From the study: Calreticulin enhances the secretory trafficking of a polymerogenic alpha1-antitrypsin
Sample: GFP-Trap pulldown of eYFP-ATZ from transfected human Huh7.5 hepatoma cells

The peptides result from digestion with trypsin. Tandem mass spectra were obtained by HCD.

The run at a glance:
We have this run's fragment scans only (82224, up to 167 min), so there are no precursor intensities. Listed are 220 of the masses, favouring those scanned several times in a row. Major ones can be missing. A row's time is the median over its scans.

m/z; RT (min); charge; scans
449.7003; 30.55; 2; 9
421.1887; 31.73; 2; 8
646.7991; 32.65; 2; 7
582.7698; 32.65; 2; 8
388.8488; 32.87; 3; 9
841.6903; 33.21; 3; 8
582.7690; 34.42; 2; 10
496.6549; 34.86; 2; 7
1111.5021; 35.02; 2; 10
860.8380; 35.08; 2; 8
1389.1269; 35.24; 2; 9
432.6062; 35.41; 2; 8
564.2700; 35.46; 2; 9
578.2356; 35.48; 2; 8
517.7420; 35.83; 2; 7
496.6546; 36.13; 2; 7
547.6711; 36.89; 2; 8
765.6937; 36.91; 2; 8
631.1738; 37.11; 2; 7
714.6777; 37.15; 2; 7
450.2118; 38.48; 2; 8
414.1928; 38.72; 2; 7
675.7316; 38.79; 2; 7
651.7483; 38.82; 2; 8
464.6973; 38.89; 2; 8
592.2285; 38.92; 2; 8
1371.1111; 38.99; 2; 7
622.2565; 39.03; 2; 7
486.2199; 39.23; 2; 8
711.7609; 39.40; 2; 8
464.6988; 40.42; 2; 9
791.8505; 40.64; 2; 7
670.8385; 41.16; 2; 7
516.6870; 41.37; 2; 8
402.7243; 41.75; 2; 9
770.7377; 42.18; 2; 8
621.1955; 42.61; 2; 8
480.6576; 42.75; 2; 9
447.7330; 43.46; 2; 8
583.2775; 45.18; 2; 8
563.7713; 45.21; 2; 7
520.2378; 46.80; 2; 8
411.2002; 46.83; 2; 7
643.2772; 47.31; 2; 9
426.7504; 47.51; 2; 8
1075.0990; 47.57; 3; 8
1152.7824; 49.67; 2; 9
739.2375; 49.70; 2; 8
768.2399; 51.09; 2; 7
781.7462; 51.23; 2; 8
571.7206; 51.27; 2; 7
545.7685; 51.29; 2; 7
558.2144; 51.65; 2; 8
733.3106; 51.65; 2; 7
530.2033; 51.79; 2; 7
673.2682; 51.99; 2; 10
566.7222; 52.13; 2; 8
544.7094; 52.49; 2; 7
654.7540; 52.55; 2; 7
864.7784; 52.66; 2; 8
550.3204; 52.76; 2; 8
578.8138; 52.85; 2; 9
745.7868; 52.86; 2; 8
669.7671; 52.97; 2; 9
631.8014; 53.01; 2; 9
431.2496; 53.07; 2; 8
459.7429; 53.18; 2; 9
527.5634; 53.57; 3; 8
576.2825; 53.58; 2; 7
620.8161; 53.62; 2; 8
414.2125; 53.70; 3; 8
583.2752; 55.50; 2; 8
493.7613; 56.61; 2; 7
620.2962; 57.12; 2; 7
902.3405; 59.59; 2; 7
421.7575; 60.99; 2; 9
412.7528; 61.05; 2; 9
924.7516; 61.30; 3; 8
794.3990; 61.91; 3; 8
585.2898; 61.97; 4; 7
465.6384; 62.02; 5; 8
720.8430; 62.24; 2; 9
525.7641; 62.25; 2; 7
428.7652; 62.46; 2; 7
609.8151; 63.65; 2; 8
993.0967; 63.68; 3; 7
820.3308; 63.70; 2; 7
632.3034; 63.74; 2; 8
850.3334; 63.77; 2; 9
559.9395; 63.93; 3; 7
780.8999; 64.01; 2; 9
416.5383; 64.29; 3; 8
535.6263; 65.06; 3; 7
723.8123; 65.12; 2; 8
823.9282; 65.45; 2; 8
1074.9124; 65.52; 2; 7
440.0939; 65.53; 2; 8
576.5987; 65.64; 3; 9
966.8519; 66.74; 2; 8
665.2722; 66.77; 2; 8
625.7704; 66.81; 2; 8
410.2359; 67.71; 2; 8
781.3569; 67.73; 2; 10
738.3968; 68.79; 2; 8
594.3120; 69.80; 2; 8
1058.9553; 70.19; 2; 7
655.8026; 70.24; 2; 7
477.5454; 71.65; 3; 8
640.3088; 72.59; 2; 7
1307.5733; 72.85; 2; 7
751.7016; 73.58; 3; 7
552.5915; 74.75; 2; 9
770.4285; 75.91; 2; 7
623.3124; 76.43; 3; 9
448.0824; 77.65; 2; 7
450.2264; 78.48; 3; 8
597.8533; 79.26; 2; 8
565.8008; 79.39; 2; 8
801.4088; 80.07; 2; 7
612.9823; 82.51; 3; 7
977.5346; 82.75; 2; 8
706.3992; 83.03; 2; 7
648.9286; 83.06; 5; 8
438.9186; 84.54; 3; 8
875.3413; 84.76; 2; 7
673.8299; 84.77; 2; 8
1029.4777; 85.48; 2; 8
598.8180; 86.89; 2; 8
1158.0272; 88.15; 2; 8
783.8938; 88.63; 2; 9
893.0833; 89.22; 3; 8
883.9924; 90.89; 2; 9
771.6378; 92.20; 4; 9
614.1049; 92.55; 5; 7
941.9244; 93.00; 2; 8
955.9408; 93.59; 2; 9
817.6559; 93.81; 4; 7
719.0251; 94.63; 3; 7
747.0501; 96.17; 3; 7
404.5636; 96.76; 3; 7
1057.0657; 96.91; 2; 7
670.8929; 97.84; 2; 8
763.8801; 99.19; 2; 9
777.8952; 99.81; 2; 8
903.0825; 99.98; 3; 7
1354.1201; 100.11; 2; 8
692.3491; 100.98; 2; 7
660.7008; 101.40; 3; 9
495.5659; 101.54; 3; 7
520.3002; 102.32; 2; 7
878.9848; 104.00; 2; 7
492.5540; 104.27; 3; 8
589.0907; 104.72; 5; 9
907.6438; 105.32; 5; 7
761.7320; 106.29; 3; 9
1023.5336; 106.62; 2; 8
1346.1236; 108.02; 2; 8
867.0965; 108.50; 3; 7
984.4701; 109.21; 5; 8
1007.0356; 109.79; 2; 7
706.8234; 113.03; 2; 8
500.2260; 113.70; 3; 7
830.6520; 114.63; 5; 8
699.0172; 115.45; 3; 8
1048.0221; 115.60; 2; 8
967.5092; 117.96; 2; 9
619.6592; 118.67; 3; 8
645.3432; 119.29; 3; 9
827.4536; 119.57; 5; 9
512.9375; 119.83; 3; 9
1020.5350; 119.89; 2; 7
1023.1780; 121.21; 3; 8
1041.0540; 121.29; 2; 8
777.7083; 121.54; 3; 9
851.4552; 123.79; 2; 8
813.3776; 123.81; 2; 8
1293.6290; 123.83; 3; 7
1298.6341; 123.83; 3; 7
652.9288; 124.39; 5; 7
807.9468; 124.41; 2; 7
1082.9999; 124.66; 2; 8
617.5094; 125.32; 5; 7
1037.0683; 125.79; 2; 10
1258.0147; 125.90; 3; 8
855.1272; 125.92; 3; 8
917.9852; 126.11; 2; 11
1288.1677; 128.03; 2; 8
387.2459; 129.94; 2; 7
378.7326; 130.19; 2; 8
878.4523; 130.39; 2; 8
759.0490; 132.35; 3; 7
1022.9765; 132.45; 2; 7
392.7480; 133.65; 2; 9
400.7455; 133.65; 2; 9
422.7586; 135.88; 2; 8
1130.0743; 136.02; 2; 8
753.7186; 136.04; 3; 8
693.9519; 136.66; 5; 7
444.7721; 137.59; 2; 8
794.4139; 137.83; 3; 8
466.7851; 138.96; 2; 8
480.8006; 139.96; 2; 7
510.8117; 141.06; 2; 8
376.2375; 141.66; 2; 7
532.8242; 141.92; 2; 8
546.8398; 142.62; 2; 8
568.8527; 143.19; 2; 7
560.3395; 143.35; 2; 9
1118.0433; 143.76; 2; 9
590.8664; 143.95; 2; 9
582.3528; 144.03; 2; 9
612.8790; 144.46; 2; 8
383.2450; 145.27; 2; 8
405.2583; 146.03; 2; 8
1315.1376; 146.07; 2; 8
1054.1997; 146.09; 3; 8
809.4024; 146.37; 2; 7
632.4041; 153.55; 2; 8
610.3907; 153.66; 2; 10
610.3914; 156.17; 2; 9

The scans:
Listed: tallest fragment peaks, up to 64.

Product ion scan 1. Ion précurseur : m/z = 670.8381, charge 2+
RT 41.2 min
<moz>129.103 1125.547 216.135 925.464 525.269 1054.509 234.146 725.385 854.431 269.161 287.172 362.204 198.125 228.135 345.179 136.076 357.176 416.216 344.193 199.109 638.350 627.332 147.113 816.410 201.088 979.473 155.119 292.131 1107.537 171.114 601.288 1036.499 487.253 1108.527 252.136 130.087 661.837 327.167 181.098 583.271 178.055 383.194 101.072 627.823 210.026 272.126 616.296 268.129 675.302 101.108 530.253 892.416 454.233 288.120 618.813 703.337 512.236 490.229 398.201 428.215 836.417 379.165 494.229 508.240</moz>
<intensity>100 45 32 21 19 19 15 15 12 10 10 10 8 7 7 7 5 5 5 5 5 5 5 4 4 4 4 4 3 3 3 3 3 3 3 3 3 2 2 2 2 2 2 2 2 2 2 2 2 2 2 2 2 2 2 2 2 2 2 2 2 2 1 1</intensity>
Peak annotations:
147.113 → y1 +K
234.146 → y2 +S
362.204 → y3 +Q
525.269 → y4 +Y
638.350 → y5 +L
725.385 → y6 +S
854.431 → y7 +E
925.464 → y8 +A
1054.509 → y9 +E
1125.547 → y10 +A
216.135 → b2 +SK
287.172 → b3 +A
416.216 → b4 +E
487.253 → b5 +A
616.296 → b6 +E
816.410 → b8 +SL
979.473 → b9 +Y
1107.537 → b10 +Q
129.103 → y1-H2O
130.087 → y1-NH3
344.193 → y3-H2O
345.179 → y3-NH3
508.240 → y4-NH3
836.417 → y7-H2O
454.233 → y8-H2O 2+
1036.499 → y9-H2O
1108.527 → y10-NH3
618.813 → y11-NH3 2+
198.125 → b2-H2O
199.109 → b2-NH3
269.161 → b3-H2O
398.201 → b4-H2O
661.837 → precursor-H2O 2+
201.088 → int AE
272.126 → int AEA
288.120 → int AES
292.131 → int YQ
379.165 → int YQS
101.072 → Q immonium
101.108 → K immonium
136.076 → Y immonium
Peptide call: SKAEAESLYQSK
Assignment confidence: secure, 99%
From: Keratin, type II cytoskeletal 1 (KRT1, P04264) (or a close relative), a common contaminant

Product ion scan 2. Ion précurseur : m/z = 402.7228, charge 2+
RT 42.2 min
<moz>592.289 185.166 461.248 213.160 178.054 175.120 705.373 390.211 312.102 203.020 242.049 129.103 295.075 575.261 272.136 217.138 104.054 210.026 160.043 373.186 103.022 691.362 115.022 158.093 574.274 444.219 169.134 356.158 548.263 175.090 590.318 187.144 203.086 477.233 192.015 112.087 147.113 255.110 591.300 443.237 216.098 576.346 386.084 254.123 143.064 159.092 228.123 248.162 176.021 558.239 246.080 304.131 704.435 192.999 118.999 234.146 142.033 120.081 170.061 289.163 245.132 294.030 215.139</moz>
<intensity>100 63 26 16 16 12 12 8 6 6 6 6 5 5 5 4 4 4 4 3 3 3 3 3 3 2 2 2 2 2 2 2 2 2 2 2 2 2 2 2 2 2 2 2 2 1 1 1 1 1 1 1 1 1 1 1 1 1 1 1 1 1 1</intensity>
Peak annotations:
175.120 → y1 +R
289.163 → y2 +N
390.211 → y3 +T
461.248 → y4 +A
592.289 → y5 +M
705.373 → y6 +I
213.160 → b2 +VI
158.093 → y1-NH3
272.136 → y2-NH3
373.186 → y3-NH3
443.237 → y4-H2O
444.219 → y4-NH3
574.274 → y5-H2O
575.261 → y5-NH3
185.166 → a2
175.090 → int MA-CO
203.086 → int MA
216.098 → int TN
217.138 → int IM-CO
245.132 → int IM
104.054 → M immonium
112.087 → R-NH3 immonium
Peptide call: VIMATNR
Assignment confidence: uncertain, 50%
Close rivals: VLMATNR (uncertain, 50%)
From: 26S proteasome regulatory subunit 7 (PSMC2, P35998) (or a close relative)

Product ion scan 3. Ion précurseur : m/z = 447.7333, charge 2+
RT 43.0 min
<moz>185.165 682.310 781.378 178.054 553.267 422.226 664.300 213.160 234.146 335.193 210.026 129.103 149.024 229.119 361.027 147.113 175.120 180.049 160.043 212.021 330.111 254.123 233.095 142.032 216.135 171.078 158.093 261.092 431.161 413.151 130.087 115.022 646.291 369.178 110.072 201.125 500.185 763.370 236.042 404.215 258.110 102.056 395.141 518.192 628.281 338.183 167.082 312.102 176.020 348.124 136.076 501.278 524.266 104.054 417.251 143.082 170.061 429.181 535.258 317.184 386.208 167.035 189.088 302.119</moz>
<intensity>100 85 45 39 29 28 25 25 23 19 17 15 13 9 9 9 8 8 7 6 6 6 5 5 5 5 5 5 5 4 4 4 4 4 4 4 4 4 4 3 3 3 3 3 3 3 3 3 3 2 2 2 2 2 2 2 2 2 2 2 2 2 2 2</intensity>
Peak annotations:
147.113 → y1 +K
234.146 → y2 +S
335.193 → y3 +T
422.226 → y4 +S
553.267 → y5 +M
682.310 → y6 +E
781.378 → y7 +V
213.160 → b2 +IV
129.103 → y1-H2O
130.087 → y1-NH3
216.135 → y2-H2O
317.184 → y3-H2O
404.215 → y4-H2O
535.258 → y5-H2O
664.300 → y6-H2O
763.370 → y7-H2O
185.165 → a2
171.078 → int ST-H2O
189.088 → int ST
201.125 → int VE-CO
229.119 → int VE
233.095 → int EM-CO
261.092 → int EM
330.111 → int EMS-H2O
348.124 → int EMS
102.056 → E immonium
104.054 → M immonium
Peptide call: IVEMSTSK
Assignment confidence: secure, 99%
From: Eukaryotic translation initiation factor 5A-1 (EIF5A, P63241) (or a close relative)

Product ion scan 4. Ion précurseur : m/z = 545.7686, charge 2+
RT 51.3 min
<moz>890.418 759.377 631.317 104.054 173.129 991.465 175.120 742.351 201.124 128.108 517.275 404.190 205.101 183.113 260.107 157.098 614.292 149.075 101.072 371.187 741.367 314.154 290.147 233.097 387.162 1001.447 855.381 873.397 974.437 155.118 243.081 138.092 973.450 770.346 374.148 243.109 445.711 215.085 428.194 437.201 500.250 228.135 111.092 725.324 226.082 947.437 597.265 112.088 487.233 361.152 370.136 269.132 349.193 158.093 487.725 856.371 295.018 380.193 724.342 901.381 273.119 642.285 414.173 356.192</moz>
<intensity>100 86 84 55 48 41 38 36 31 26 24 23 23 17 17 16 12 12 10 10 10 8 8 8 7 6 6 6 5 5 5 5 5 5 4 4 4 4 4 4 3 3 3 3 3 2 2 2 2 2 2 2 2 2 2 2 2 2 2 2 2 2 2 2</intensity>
Peak annotations:
175.120 → y1 +R
290.147 → y2 +D
404.190 → y3 +N
517.275 → y4 +L
631.317 → y5 +N
759.377 → y6 +Q
380.193 → y6 2+
890.418 → y7 +M
445.711 → y7 2+
991.465 → y8 +T
201.124 → b2 +VT
158.093 → y1-NH3
273.119 → y2-NH3
387.162 → y3-NH3
500.250 → y4-NH3
614.292 → y5-NH3
741.367 → y6-H2O
742.351 → y6-NH3
371.187 → y6-H2O 2+
873.397 → y7-NH3
437.201 → y7-NH3 2+
973.450 → y8-H2O
974.437 → y8-NH3
487.233 → y8-H2O 2+
487.725 → y8-NH3 2+
183.113 → b2-H2O
314.154 → b3-H2O
173.129 → a2
205.101 → int TM-CO
215.085 → int TM-H2O
228.135 → int NL
233.097 → int TM
243.109 → int QN
260.107 → int MQ
356.192 → int QNL
361.152 → int TMQ
374.148 → int MQN
101.072 → Q immonium
104.054 → M immonium
112.088 → R-NH3 immonium
Peptide call: VTMQNLNDR
Assignment confidence: secure, 99%
From: Keratin, type I cytoskeletal 10 (KRT10, P13645) (or a close relative), a common contaminant

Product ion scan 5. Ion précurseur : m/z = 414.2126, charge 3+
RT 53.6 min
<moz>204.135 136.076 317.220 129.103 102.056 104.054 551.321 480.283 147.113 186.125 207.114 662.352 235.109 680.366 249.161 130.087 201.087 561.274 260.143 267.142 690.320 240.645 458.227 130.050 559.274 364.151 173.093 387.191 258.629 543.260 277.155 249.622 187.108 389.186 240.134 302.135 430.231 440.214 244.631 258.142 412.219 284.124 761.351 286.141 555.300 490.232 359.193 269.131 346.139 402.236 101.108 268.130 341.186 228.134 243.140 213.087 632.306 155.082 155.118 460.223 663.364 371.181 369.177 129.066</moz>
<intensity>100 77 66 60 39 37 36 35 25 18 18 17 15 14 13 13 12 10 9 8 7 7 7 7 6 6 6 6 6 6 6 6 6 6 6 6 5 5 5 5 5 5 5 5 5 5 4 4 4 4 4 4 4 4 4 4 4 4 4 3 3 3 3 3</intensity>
Peak annotations:
147.113 → y1 +K
204.135 → y2 +G
317.220 → y3 +L
480.283 → y4 +Y
240.645 → y4 2+
551.321 → y5 +A
680.366 → y6 +E
555.300 → y10 2+
260.143 → b2 +MK
389.186 → b3 +E
490.232 → b4 +T
561.274 → b5 +A
690.320 → b6 +E
761.351 → b7 +A
129.103 → y1-H2O
130.087 → y1-NH3
186.125 → y2-H2O
187.108 → y2-NH3
662.352 → y6-H2O
371.181 → b3-H2O
543.260 → b5-H2O
155.082 → int TA-H2O
173.093 → int TA
201.087 → int AE
207.114 → int AY-CO
235.109 → int AY
249.161 → int YL-CO
277.155 → int YL
284.124 → int ETA-H2O
302.135 → int ETA
346.139 → int EAY-H2O
359.193 → int KET
364.151 → int EAY
430.231 → int KETA
101.108 → K immonium
102.056 → E immonium
104.054 → M immonium
136.076 → Y immonium
Peptide call: MKETAEAYLGK
Assignment confidence: secure, 99%
From: Endoplasmic reticulum chaperone BiP (HSPA5, P11021)

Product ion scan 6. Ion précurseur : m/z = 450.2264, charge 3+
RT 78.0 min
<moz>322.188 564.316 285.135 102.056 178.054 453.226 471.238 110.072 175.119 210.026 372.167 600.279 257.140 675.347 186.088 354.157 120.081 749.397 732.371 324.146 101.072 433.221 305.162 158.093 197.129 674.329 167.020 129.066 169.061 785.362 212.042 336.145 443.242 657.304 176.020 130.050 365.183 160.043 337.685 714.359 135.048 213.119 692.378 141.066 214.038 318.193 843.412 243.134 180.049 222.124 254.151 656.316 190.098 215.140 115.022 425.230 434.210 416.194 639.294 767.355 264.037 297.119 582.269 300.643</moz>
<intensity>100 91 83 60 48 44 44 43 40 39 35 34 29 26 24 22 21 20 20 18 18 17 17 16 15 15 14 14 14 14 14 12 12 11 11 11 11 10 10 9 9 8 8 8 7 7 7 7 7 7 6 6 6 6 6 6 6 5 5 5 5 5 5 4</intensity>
Peak annotations:
175.119 → y1 +R
322.188 → y2 +F
564.316 → y4 +LE
692.378 → y5 +Q
749.397 → y6 +G
285.135 → b2 +HF
372.167 → b3 +S
471.238 → b4 +V
600.279 → b5 +E
300.643 → b5 2+
657.304 → b6 +G
785.362 → b7 +Q
158.093 → y1-NH3
305.162 → y2-NH3
433.221 → y3-H2O
434.210 → y3-NH3
675.347 → y5-NH3
337.685 → y5-H2O 2+
732.371 → y6-NH3
354.157 → b3-H2O
453.226 → b4-H2O
582.269 → b5-H2O
639.294 → b6-H2O
767.355 → b7-H2O
257.140 → a2
443.242 → a4
186.088 → int GQ
215.140 → int LE-CO
243.134 → int LE
101.072 → Q immonium
102.056 → E immonium
110.072 → H immonium
120.081 → F immonium
Peptide call: HFSVEGQLEFR
Assignment confidence: secure, 99%
From: Heat shock protein HSP 90-beta (HSP90AB1, P08238) (or a close relative)

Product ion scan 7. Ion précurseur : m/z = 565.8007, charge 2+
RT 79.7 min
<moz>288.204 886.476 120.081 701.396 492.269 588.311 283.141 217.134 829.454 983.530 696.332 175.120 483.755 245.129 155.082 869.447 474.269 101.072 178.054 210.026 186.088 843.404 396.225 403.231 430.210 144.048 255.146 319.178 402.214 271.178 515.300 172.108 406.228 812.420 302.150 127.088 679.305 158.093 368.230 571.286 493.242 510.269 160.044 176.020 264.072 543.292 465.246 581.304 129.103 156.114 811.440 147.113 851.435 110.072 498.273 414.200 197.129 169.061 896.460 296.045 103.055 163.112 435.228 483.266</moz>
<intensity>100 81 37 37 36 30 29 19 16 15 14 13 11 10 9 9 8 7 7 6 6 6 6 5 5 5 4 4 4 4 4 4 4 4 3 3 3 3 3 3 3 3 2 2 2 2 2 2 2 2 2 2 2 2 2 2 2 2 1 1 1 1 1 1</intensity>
Peak annotations:
175.120 → y1 +R
288.204 → y2 +L
403.231 → y3 +D
474.269 → y4 +A
588.311 → y5 +N
701.396 → y6 +L
829.454 → y7 +Q
886.476 → y8 +G
983.530 → y9 +P
492.269 → y9 2+
245.129 → b2 +FP
302.150 → b3 +G
430.210 → b4 +Q
543.292 → b5 +L
843.404 → b8 +NAD
158.093 → y1-NH3
271.178 → y2-NH3
571.286 → y5-NH3
811.440 → y7-H2O
406.228 → y7-H2O 2+
869.447 → y8-NH3
435.228 → y8-NH3 2+
483.266 → y9-H2O 2+
483.755 → y9-NH3 2+
217.134 → a2
402.214 → a4
515.300 → a5
127.088 → int PG-CO
155.082 → int PG
186.088 → int GQ
283.141 → int PGQ
396.225 → int PGQL
414.200 → int LNAD
510.269 → int PGQLN
581.304 → int PGQLNA
101.072 → Q immonium
120.081 → F immonium
Peptide call: FPGQLNADLR
Assignment confidence: secure, 99%
From: Tubulin beta chain (TUBB, P07437) (or a close relative)

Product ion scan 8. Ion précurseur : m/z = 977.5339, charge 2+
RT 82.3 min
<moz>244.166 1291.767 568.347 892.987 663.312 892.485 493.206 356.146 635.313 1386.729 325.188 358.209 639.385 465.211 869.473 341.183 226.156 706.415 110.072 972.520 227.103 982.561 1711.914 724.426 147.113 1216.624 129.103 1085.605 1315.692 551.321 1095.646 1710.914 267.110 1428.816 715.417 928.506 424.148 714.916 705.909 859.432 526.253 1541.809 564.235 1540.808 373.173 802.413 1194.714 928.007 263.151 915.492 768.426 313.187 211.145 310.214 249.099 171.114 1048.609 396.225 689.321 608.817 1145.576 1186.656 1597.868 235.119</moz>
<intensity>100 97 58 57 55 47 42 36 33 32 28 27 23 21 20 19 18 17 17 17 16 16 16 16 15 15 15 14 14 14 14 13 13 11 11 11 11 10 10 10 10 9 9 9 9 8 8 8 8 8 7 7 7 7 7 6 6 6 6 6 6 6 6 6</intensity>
Peak annotations:
147.113 → y1 +K
244.166 → y2 +P
358.209 → y3 +N
568.347 → y5 +PL
639.385 → y6 +A
768.426 → y7 +E
869.473 → y8 +T
982.561 → y9 +L
1095.646 → y10 +L
1194.714 → y11 +V
1291.767 → y12 +P
1428.816 → y13 +H
714.916 → y13 2+
892.485 → y16 2+ +PEE
928.007 → y17 2+ +A
171.114 → b2 +VA
526.253 → b5 +PEE
663.312 → b6 +H
859.432 → b8 +PV
972.520 → b9 +L
1085.605 → b10 +L
1186.656 → b11 +T
1315.692 → b12 +E
1386.729 → b13 +A
1710.914 → b16 +PLN
129.103 → y1-H2O
226.156 → y2-H2O
341.183 → y3-NH3
551.321 → y5-NH3
705.909 → y13-H2O 2+
635.313 → a6
211.145 → int PL
227.103 → int PE
235.119 → int HP
249.099 → int EH-H2O
267.110 → int EH
310.214 → int PVL
325.188 → int PLN
356.146 → int PEE
396.225 → int APLN
493.206 → int PEEH
110.072 → H immonium
706.415 → y13-H2O 2+ M+1
715.417 → y13 2+ M+1
892.987 → y16 2+ M+1
928.506 → y17 2+ M+1
1711.914 → b16 M+1
Peptide call: VAPEEHPVLLTEAPLNPK
Assignment confidence: secure, 99%
From: Actin, cytoplasmic 2 (ACTG1, P63261) (or a close relative)

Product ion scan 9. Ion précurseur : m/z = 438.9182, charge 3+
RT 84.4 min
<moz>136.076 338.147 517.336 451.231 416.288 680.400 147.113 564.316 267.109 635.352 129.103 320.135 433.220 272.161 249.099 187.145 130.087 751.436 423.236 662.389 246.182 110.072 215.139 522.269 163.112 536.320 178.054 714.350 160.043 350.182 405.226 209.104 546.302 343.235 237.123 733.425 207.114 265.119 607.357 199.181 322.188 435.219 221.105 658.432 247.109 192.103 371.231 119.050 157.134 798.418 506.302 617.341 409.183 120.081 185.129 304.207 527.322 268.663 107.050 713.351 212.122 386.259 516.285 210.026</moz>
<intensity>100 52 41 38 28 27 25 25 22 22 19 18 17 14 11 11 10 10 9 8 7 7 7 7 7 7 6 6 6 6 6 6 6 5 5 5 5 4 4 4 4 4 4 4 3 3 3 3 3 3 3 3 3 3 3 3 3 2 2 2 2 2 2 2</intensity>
Peak annotations:
147.113 → y1 +K
246.182 → y2 +V
416.288 → y4 +LG
517.336 → y5 +T
680.400 → y6 +Y
751.436 → y7 +A
267.109 → b2 +EH
338.147 → b3 +A
451.231 → b4 +L
564.316 → b5 +L
635.352 → b6 +A
798.418 → b7 +Y
129.103 → y1-H2O
130.087 → y1-NH3
662.389 → y6-H2O
733.425 → y7-H2O
249.099 → b2-H2O
320.135 → b3-H2O
433.220 → b4-H2O
546.302 → b5-H2O
617.341 → b6-H2O
423.236 → a4
536.320 → a5
607.357 → a6
157.134 → int AL-CO
185.129 → int AL
187.145 → int TL-CO
209.104 → int HA
215.139 → int TL
237.123 → int YT-CO
247.109 → int YT-H2O
265.119 → int YT
272.161 → int TLG
322.188 → int HAL
371.231 → int TLGV
110.072 → H immonium
136.076 → Y immonium
Peptide call: EHALLAYTLGVK
Assignment confidence: secure, 99%
From: Elongation factor 1-alpha 1 (EEF1A1, P68104) (or a close relative)

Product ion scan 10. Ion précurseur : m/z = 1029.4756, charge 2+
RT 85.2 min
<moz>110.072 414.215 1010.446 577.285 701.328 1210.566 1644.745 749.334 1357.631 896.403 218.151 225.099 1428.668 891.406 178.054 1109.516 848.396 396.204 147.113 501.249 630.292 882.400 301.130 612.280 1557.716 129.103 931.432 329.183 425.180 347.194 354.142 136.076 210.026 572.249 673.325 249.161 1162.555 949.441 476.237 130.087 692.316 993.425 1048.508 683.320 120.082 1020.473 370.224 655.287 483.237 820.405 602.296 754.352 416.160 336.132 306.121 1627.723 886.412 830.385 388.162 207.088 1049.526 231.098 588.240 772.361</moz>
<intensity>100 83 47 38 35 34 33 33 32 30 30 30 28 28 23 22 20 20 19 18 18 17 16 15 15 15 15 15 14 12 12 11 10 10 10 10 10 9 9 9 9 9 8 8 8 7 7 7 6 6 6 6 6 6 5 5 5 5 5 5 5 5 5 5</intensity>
Peak annotations:
147.113 → y1 +K
218.151 → y2 +A
347.194 → y3 +E
476.237 → y4 +E
577.285 → y5 +T
692.316 → y6 +D
749.334 → y7 +G
896.403 → y8 +F
1010.446 → y9 +N
1109.516 → y10 +V
1210.566 → y11 +T
1357.631 → y12 +F
1428.668 → y13 +A
1557.716 → y14 +E
1644.745 → y15 +S
891.406 → y16 2+ +H
414.215 → b3 +LYH
501.249 → b4 +S
630.292 → b5 +E
701.328 → b6 +A
848.396 → b7 +F
949.441 → b8 +T
1048.508 → b9 +V
1162.555 → b10 +N
129.103 → y1-H2O
130.087 → y1-NH3
329.183 → y3-H2O
993.425 → y9-NH3
1627.723 → y15-NH3
882.400 → y16-H2O 2+
396.204 → b3-H2O
483.237 → b4-H2O
612.280 → b5-H2O
683.320 → b6-H2O
830.385 → b7-H2O
931.432 → b8-H2O
249.161 → a2
602.296 → a5
820.405 → a7
1020.473 → precursor-H2O 2+
207.088 → int HS-H2O
225.099 → int HS
231.098 → int TE
301.130 → int YH
336.132 → int HSE-H2O
354.142 → int HSE
388.162 → int YHS
425.180 → int HSEA
110.072 → H immonium
120.082 → F immonium
136.076 → Y immonium
Peptide call: LYHSEAFTVNFGDTEEAK
Assignment confidence: secure, 99%
From: Alpha-1-antitrypsin (SERPINA1, P01009)

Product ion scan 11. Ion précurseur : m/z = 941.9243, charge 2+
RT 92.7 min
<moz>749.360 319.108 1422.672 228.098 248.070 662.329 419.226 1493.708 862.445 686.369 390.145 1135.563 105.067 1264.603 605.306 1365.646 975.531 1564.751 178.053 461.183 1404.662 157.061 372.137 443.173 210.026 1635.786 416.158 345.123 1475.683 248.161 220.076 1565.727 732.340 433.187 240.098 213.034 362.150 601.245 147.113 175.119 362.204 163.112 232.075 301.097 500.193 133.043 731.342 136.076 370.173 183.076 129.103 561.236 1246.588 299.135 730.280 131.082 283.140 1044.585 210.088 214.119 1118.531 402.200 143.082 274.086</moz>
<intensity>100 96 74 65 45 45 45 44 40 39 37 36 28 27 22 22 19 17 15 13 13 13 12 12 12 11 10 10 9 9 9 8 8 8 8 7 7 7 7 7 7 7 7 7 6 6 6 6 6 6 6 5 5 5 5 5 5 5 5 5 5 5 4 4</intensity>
Peak annotations:
147.113 → y1 +K
248.161 → y2 +T
362.204 → y3 +N
419.226 → y4 +G
605.306 → y5 +W
662.329 → y6 +G
749.360 → y7 +S
862.445 → y8 +I
975.531 → y9 +L
1135.563 → y10 +C[+57.0215]
1264.603 → y11 +E
1365.646 → y12 +T
1422.672 → y13 +G
1493.708 → y14 +A
1564.751 → y15 +A
1635.786 → y16 +A
248.070 → b2 +SC[+57.0215]
319.108 → b3 +A
390.145 → b4 +A
461.183 → b5 +A
129.103 → y1-H2O
402.200 → y4-NH3
731.342 → y7-H2O
732.340 → y7-NH3
1118.531 → y10-NH3
1246.588 → y11-H2O
1404.662 → y13-H2O
301.097 → b3-H2O
372.137 → b4-H2O
443.173 → b5-H2O
500.193 → b6-H2O
601.245 → b7-H2O
730.280 → b8-H2O
220.076 → a2
362.150 → a4
433.187 → a5
143.082 → int AA
214.119 → int AAA
232.075 → int C[+57.0215]A
133.043 → C(cam) immonium
Peptide call: SC[+57.0215]AAAGTEC[+57.0215]LISGWGNTK
Assignment confidence: secure, 99%
From: Trypsin (P00761, Sus scrofa), a common contaminant

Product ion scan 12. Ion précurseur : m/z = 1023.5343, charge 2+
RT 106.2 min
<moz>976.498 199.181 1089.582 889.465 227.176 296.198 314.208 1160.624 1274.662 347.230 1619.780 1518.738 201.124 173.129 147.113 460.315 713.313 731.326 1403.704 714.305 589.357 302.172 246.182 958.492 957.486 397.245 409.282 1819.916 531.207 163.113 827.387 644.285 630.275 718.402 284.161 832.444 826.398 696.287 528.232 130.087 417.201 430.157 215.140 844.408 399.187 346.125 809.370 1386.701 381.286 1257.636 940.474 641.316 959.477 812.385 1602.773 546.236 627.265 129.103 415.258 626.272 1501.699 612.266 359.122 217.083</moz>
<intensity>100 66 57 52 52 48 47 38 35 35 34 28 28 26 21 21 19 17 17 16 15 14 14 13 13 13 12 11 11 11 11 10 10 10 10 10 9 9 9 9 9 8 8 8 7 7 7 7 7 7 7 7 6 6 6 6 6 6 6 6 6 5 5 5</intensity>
Peak annotations:
147.113 → y1 +K
246.182 → y2 +V
347.230 → y3 +T
460.315 → y4 +L
589.357 → y5 +E
718.402 → y6 +E
832.444 → y7 +N
889.465 → y8 +G
976.498 → y9 +S
1089.582 → y10 +L
1160.624 → y11 +A
1274.662 → y12 +N
1403.704 → y13 +E
1518.738 → y14 +D
1619.780 → y15 +T
227.176 → b2 +LI
314.208 → b3 +S
957.486 → b9
129.103 → y1-H2O
130.087 → y1-NH3
958.492 → y9-H2O
959.477 → y9-NH3
1257.636 → y12-NH3
1501.699 → y14-NH3
296.198 → b3-H2O
409.282 → b4-H2O
940.474 → b9-NH3
199.181 → a2
173.129 → int IS-CO
201.124 → int IS
215.140 → int LT
217.083 → int TD
284.161 → int SLT-H2O
302.172 → int SLT
346.125 → int TDE
359.122 → int DEN
415.258 → int ISLT
417.201 → int SLTD
430.157 → int DENA
Peptide call: LISLTDENALSGNEELTVK
Assignment confidence: secure, 99%
From: Endoplasmin (HSP90B1, P14625)

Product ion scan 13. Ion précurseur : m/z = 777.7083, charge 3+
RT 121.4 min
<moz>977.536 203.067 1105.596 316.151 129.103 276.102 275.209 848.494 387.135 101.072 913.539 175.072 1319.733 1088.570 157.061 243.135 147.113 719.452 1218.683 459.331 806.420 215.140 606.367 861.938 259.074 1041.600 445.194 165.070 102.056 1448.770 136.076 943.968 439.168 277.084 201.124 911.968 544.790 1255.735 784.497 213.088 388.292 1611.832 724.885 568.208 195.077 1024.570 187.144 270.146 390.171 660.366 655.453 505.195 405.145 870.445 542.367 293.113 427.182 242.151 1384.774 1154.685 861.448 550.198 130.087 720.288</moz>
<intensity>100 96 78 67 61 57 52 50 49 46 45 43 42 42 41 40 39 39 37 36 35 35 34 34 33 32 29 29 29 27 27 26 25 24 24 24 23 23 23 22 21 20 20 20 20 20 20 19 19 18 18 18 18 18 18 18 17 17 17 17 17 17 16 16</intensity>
Peak annotations:
147.113 → y1 +K
275.209 → y2 +K
388.292 → y3 +L
459.331 → y4 +A
606.367 → y5 +M[+15.9949]
719.452 → y6 +L
848.494 → y7 +E
977.536 → y8 +E
1105.596 → y9 +Q
1218.683 → y10 +L
1319.733 → y11 +T
660.366 → y11 2+
1448.770 → y12 +E
724.885 → y12 2+
1611.832 → y13 +Y
806.420 → y13 2+
870.445 → y14 2+ +Q
943.968 → y15 2+ +M[+15.9949]
203.067 → b2 +SD
316.151 → b3 +L
445.194 → b4 +E
720.288 → b6 +M[+15.9949]Q
129.103 → y1-H2O
130.087 → y1-NH3
542.367 → y5-CH4SO
655.453 → y6-CH4SO
784.497 → y7-CH4SO
913.539 → y8-CH4SO
1041.600 → y9-CH4SO
1088.570 → y9-NH3
544.790 → y9-NH3 2+
1154.685 → y10-CH4SO
1255.735 → y11-CH4SO
1384.774 → y12-CH4SO
861.448 → y14-H2O 2+
861.938 → y14-NH3 2+
911.968 → y15-CH4SO 2+
427.182 → b4-H2O
175.072 → a2
187.144 → int TL-CO
215.140 → int TL
242.151 → int LQ
243.135 → int LE
259.074 → int EM[+15.9949]-H2O
276.102 → int M[+15.9949]Q
277.084 → int EM[+15.9949]
293.113 → int YE
387.135 → int EM[+15.9949]Q-H2O
390.171 → int LEM[+15.9949]
405.145 → int EM[+15.9949]Q
439.168 → int M[+15.9949]QY
505.195 → int DLEM[+15.9949]
568.208 → int EM[+15.9949]QY
101.072 → Q immonium
102.056 → E immonium
136.076 → Y immonium
Peptide call: SDLEM[+15.9949]QYETLQEELM[+15.9949]ALKK
Assignment confidence: secure, 99%
From: Keratin, type I cytoskeletal 9 (KRT9, P35527) (or a close relative), a common contaminant

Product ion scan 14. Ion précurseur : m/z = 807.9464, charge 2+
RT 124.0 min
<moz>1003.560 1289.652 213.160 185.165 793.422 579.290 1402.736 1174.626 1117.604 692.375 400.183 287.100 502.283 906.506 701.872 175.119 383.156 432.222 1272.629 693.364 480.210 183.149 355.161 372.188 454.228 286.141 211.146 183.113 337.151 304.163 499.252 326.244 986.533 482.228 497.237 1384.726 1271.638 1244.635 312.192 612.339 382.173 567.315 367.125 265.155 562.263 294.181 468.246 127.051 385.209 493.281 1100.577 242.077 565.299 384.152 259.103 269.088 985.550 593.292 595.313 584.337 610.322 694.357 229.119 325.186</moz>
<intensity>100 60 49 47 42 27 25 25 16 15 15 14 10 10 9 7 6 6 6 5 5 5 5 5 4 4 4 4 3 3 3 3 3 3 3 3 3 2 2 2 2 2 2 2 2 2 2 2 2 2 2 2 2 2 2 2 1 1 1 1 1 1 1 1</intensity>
Peak annotations:
175.119 → y1 +R
304.163 → y2 +E
432.222 → y3 +Q
579.290 → y4 +F
692.375 → y5 +I
793.422 → y6 +T
906.506 → y7 +I
1003.560 → y8 +P
502.283 → y8 2+
1117.604 → y9 +N
1174.626 → y10 +G
1289.652 → y11 +N[+0.9840]
1402.736 → y12 +I
701.872 → y12 2+
213.160 → b2 +LV
326.244 → b3 +I
612.339 → b6 +N[+0.9840]GN
562.263 → y4-NH3
985.550 → y8-H2O
986.533 → y8-NH3
493.281 → y8-H2O 2+
1100.577 → y9-NH3
1271.638 → y11-H2O
1272.629 → y11-NH3
1384.726 → y12-H2O
693.364 → y12-NH3 2+
595.313 → b6-NH3
185.165 → a2
183.149 → int PI-CO
211.146 → int PI
229.119 → int IN[+0.9840]
286.141 → int IN[+0.9840]G
287.100 → int N[+0.9840]GN
294.181 → int PIT-H2O
312.192 → int PIT
325.186 → int NPI
384.152 → int N[+0.9840]GNP
385.209 → int VIN[+0.9840]G
400.183 → int IN[+0.9840]GN
Peptide call: LVIN[+0.9840]GNPITIFQER
Assignment confidence: secure, 99%
From: Glyceraldehyde-3-phosphate dehydrogenase (GAPDH, P04406)

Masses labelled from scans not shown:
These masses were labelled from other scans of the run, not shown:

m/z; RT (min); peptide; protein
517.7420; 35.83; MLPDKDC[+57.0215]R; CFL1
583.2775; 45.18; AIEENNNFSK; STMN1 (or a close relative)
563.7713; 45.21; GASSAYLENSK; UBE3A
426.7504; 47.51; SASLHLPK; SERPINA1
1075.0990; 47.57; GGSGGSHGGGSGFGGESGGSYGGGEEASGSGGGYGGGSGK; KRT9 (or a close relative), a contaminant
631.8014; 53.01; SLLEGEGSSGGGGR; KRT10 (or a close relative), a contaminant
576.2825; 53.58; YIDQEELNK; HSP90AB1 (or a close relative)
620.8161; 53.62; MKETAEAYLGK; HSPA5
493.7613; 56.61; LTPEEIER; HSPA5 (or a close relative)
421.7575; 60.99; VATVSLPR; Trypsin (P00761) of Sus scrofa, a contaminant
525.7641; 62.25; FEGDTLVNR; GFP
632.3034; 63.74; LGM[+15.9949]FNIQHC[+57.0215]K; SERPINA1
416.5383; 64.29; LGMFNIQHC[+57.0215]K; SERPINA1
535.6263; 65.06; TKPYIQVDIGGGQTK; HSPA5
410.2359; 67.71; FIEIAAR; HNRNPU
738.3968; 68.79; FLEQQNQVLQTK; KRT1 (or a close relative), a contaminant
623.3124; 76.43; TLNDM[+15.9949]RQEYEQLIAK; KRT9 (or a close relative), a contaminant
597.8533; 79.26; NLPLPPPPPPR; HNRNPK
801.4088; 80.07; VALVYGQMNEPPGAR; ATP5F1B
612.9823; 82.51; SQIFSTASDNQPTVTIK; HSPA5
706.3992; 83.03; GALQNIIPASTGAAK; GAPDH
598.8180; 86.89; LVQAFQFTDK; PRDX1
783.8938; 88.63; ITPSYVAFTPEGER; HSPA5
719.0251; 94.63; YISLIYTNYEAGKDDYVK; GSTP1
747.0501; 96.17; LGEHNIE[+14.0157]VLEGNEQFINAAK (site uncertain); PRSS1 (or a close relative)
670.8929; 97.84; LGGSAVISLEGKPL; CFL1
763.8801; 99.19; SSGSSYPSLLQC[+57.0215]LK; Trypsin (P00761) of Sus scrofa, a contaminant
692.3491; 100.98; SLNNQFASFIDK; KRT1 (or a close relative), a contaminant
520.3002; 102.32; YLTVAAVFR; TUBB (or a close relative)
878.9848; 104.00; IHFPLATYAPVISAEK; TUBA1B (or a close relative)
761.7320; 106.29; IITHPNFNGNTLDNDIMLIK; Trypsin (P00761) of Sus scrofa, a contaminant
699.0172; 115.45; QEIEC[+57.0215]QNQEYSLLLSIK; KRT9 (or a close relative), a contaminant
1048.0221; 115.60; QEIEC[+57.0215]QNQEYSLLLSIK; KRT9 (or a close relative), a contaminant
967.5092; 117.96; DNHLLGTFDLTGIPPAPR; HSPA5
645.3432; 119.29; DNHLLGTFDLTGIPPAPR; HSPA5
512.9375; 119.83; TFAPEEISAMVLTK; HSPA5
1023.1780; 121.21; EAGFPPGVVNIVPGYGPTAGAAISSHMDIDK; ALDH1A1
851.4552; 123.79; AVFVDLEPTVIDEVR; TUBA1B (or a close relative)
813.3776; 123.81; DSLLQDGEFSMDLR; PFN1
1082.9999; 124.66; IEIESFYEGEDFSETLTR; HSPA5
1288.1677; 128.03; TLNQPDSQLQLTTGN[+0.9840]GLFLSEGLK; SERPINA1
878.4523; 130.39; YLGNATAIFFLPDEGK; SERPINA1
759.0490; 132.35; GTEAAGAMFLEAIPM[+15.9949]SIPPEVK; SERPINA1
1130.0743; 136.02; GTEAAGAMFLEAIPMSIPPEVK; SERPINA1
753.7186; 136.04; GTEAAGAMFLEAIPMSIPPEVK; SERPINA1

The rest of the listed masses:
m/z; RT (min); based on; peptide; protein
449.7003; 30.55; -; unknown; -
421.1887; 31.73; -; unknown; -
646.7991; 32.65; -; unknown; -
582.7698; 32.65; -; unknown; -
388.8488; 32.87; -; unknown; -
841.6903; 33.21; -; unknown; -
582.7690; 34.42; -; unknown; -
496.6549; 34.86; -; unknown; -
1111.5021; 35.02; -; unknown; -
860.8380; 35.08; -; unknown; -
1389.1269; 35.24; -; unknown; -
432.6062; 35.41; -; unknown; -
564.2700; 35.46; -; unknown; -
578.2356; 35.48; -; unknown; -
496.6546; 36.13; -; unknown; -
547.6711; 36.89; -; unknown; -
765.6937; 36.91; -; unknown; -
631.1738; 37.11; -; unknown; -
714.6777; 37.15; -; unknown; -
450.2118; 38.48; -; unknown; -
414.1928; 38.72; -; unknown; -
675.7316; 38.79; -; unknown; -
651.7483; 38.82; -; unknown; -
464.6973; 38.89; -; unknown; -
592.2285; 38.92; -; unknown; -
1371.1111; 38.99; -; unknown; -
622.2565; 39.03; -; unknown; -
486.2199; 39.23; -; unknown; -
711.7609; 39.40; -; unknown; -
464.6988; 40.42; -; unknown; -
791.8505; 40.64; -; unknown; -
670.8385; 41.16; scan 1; SKAEAESLYQSK; KRT1 (or a close relative), a contaminant
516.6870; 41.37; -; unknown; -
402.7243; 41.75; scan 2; VIMATNR (I or L uncertain); PSMC2 (or a close relative)
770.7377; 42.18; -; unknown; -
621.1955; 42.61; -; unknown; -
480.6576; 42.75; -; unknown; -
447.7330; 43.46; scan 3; IVEMSTSK; EIF5A (or a close relative)
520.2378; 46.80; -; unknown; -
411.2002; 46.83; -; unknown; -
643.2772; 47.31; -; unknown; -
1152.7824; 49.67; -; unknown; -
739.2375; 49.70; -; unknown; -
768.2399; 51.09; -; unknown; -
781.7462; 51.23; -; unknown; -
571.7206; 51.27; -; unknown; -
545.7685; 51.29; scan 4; VTMQNLNDR; KRT10 (or a close relative), a contaminant
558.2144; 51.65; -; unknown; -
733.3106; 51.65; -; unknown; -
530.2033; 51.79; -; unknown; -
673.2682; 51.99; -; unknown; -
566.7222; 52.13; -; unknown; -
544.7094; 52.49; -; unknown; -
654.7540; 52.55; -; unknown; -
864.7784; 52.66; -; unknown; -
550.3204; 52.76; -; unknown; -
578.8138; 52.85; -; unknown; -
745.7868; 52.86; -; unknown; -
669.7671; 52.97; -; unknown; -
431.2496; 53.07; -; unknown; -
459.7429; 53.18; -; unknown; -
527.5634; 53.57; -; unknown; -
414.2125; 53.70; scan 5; MKETAEAYLGK; HSPA5
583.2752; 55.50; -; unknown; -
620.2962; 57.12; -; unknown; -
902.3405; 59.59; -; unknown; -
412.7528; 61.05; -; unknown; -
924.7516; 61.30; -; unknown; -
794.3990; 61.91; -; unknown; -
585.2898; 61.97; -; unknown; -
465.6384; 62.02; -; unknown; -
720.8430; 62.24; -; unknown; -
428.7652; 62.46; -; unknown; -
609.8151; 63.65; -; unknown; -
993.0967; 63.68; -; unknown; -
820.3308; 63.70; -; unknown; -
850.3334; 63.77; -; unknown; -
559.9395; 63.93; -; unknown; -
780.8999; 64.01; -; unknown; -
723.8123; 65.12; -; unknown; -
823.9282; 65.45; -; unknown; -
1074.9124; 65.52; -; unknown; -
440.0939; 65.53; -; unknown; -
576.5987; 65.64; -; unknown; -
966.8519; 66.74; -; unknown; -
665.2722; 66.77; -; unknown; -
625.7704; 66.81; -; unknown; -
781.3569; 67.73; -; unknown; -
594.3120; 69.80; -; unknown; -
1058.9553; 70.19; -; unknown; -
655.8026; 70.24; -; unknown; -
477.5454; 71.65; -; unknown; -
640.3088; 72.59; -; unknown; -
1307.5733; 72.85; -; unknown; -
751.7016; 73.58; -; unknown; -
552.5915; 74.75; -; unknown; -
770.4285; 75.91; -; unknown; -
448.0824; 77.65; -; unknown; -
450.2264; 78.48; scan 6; HFSVEGQLEFR; HSP90AB1 (or a close relative)
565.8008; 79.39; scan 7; FPGQLNADLR; TUBB (or a close relative)
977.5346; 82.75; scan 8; VAPEEHPVLLTEAPLNPK; ACTG1 (or a close relative)
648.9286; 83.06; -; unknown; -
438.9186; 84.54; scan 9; EHALLAYTLGVK; EEF1A1 (or a close relative)
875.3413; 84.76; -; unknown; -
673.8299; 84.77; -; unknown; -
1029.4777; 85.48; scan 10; LYHSEAFTVNFGDTEEAK; SERPINA1
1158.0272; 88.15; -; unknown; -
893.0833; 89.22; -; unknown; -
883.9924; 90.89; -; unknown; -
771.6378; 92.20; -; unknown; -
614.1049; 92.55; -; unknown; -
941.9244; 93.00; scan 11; SC[+57.0215]AAAGTEC[+57.0215]LISGWGNTK; Trypsin (P00761) of Sus scrofa, a contaminant
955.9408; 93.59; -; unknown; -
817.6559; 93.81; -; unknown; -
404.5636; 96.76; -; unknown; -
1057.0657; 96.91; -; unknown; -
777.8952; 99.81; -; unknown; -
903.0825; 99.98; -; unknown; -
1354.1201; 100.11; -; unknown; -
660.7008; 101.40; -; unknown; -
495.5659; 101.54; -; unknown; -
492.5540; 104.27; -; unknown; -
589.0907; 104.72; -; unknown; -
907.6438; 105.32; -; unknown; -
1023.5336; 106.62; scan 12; LISLTDENALSGNEELTVK; HSP90B1
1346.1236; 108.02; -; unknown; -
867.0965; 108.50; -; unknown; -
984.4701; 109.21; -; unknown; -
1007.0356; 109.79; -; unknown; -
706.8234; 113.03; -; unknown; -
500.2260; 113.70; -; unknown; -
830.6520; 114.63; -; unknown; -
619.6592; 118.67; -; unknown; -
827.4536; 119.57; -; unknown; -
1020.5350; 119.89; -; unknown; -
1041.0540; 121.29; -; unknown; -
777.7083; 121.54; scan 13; SDLEM[+15.9949]QYETLQEELM[+15.9949]ALKK; KRT9 (or a close relative), a contaminant
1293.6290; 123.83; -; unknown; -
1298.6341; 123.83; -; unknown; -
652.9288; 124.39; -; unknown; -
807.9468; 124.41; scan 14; LVIN[+0.9840]GNPITIFQER; GAPDH
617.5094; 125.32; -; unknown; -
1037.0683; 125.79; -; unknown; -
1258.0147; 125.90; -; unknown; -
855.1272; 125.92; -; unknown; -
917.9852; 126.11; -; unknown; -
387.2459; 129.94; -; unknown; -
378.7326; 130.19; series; probably an ethoxylated polymer, one of a series 44.026 Da apart in neutral mass; -
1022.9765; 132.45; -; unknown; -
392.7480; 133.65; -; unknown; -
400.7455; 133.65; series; probably an ethoxylated polymer, one of a series 44.026 Da apart in neutral mass; -
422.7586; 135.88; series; probably an ethoxylated polymer, one of a series 44.026 Da apart in neutral mass; -
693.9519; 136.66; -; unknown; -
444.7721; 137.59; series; probably an ethoxylated polymer, one of a series 44.026 Da apart in neutral mass; -
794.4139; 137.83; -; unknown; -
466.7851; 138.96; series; probably an ethoxylated polymer, one of a series 44.026 Da apart in neutral mass; -
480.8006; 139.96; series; probably an ethoxylated polymer, one of a series 44.026 Da apart in neutral mass; -
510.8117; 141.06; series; probably an ethoxylated polymer, one of a series 44.026 Da apart in neutral mass; -
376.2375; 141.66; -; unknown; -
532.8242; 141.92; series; probably an ethoxylated polymer, one of a series 44.026 Da apart in neutral mass; -
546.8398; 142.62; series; probably an ethoxylated polymer, one of a series 44.026 Da apart in neutral mass; -
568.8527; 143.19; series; probably an ethoxylated polymer, one of a series 44.026 Da apart in neutral mass; -
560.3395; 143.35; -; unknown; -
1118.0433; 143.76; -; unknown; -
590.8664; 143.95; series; probably an ethoxylated polymer, one of a series 44.026 Da apart in neutral mass; -
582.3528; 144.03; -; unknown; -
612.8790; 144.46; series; probably an ethoxylated polymer, one of a series 44.026 Da apart in neutral mass; -
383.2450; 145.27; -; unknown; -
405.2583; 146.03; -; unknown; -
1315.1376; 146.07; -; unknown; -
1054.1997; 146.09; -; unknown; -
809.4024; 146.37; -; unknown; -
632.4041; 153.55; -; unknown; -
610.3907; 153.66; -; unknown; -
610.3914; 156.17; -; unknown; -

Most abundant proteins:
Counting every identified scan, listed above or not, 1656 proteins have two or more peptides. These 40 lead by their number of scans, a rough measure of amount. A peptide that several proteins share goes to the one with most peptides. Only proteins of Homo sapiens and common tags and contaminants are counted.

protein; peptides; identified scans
Alpha-1-antitrypsin (SERPINA1, P01009); 100; 838
Keratin, type II cytoskeletal 1 (KRT1, P04264), a common contaminant; 73; 453
Endoplasmic reticulum chaperone BiP (HSPA5, P11021); 60; 451
Fatty acid synthase (FASN, P49327); 124; 347
Trypsin (P00761, Sus scrofa), a common contaminant; 43; 335
Keratin, type I cytoskeletal 9 (KRT9, P35527), a common contaminant; 48; 316
Keratin, type I cytoskeletal 10 (KRT10, P13645), a common contaminant; 52; 271
Actin, cytoplasmic 2 (ACTG1, P63261); 42; 244
Green fluorescent protein (GFP, P42212, Aequorea victoria); 29; 234
Elongation factor 1-alpha 1 (EEF1A1, P68104) (or a close relative); 36; 226
Tubulin beta chain (TUBB, P07437); 37; 221
Albumin (ALB, P02769, Bos taurus), a common contaminant; 58; 208
Tubulin alpha-1B chain (TUBA1B, P68363) (or a close relative); 35; 194
60 kDa heat shock protein, mitochondrial (HSPD1, P10809); 45; 177
Keratin, type II cytoskeletal 2 epidermal (KRT2, P35908), a common contaminant; 53; 168
Heat shock protein HSP 90-beta (HSP90AB1, P08238); 48; 167
Pyruvate kinase PKM (PKM, P14618); 39; 147
Elongation factor 2 (EEF2, P13639); 48; 136
Heat shock cognate 71 kDa protein (HSPA8, P11142); 37; 134
Glyceraldehyde-3-phosphate dehydrogenase (GAPDH, P04406); 25; 123
Aldehyde dehydrogenase 1A1 (ALDH1A1, P00352); 34; 120
Peptidyl-prolyl cis-trans isomerase A (PPIA, P62937); 16; 119
Villin-1 (VIL1, P09327); 46; 117
Cytoplasmic dynein 1 heavy chain 1 (DYNC1H1, Q14204); 89; 115
Parkinson disease protein 7 (PARK7, Q99497); 23; 107
Glutathione S-transferase P (GSTP1, P09211); 18; 106
DNA-dependent protein kinase catalytic subunit (PRKDC, P78527); 73; 105
Endoplasmin (HSP90B1, P14625); 39; 103
Peroxiredoxin-1 (PRDX1, Q06830); 22; 100
ADP/ATP translocase 2 (SLC25A5, P05141); 19; 97
Clathrin heavy chain 1 (CLTC, Q00610); 53; 96
Transitional endoplasmic reticulum ATPase (VCP, P55072); 43; 93
T-complex protein 1 subunit alpha (TCP1, P17987); 34; 90
T-complex protein 1 subunit beta (CCT2, P78371); 33; 89
Cofilin-1 (CFL1, P23528); 22; 88
T-complex protein 1 subunit theta (CCT8, P50990); 39; 85
Pyruvate carboxylase, mitochondrial (PC, P11498); 42; 84
T-complex protein 1 subunit eta (CCT7, Q99832); 31; 83
T-complex protein 1 subunit epsilon (CCT5, P48643); 35; 81
Eukaryotic initiation factor 4A-I (EIF4A1, P60842); 26; 81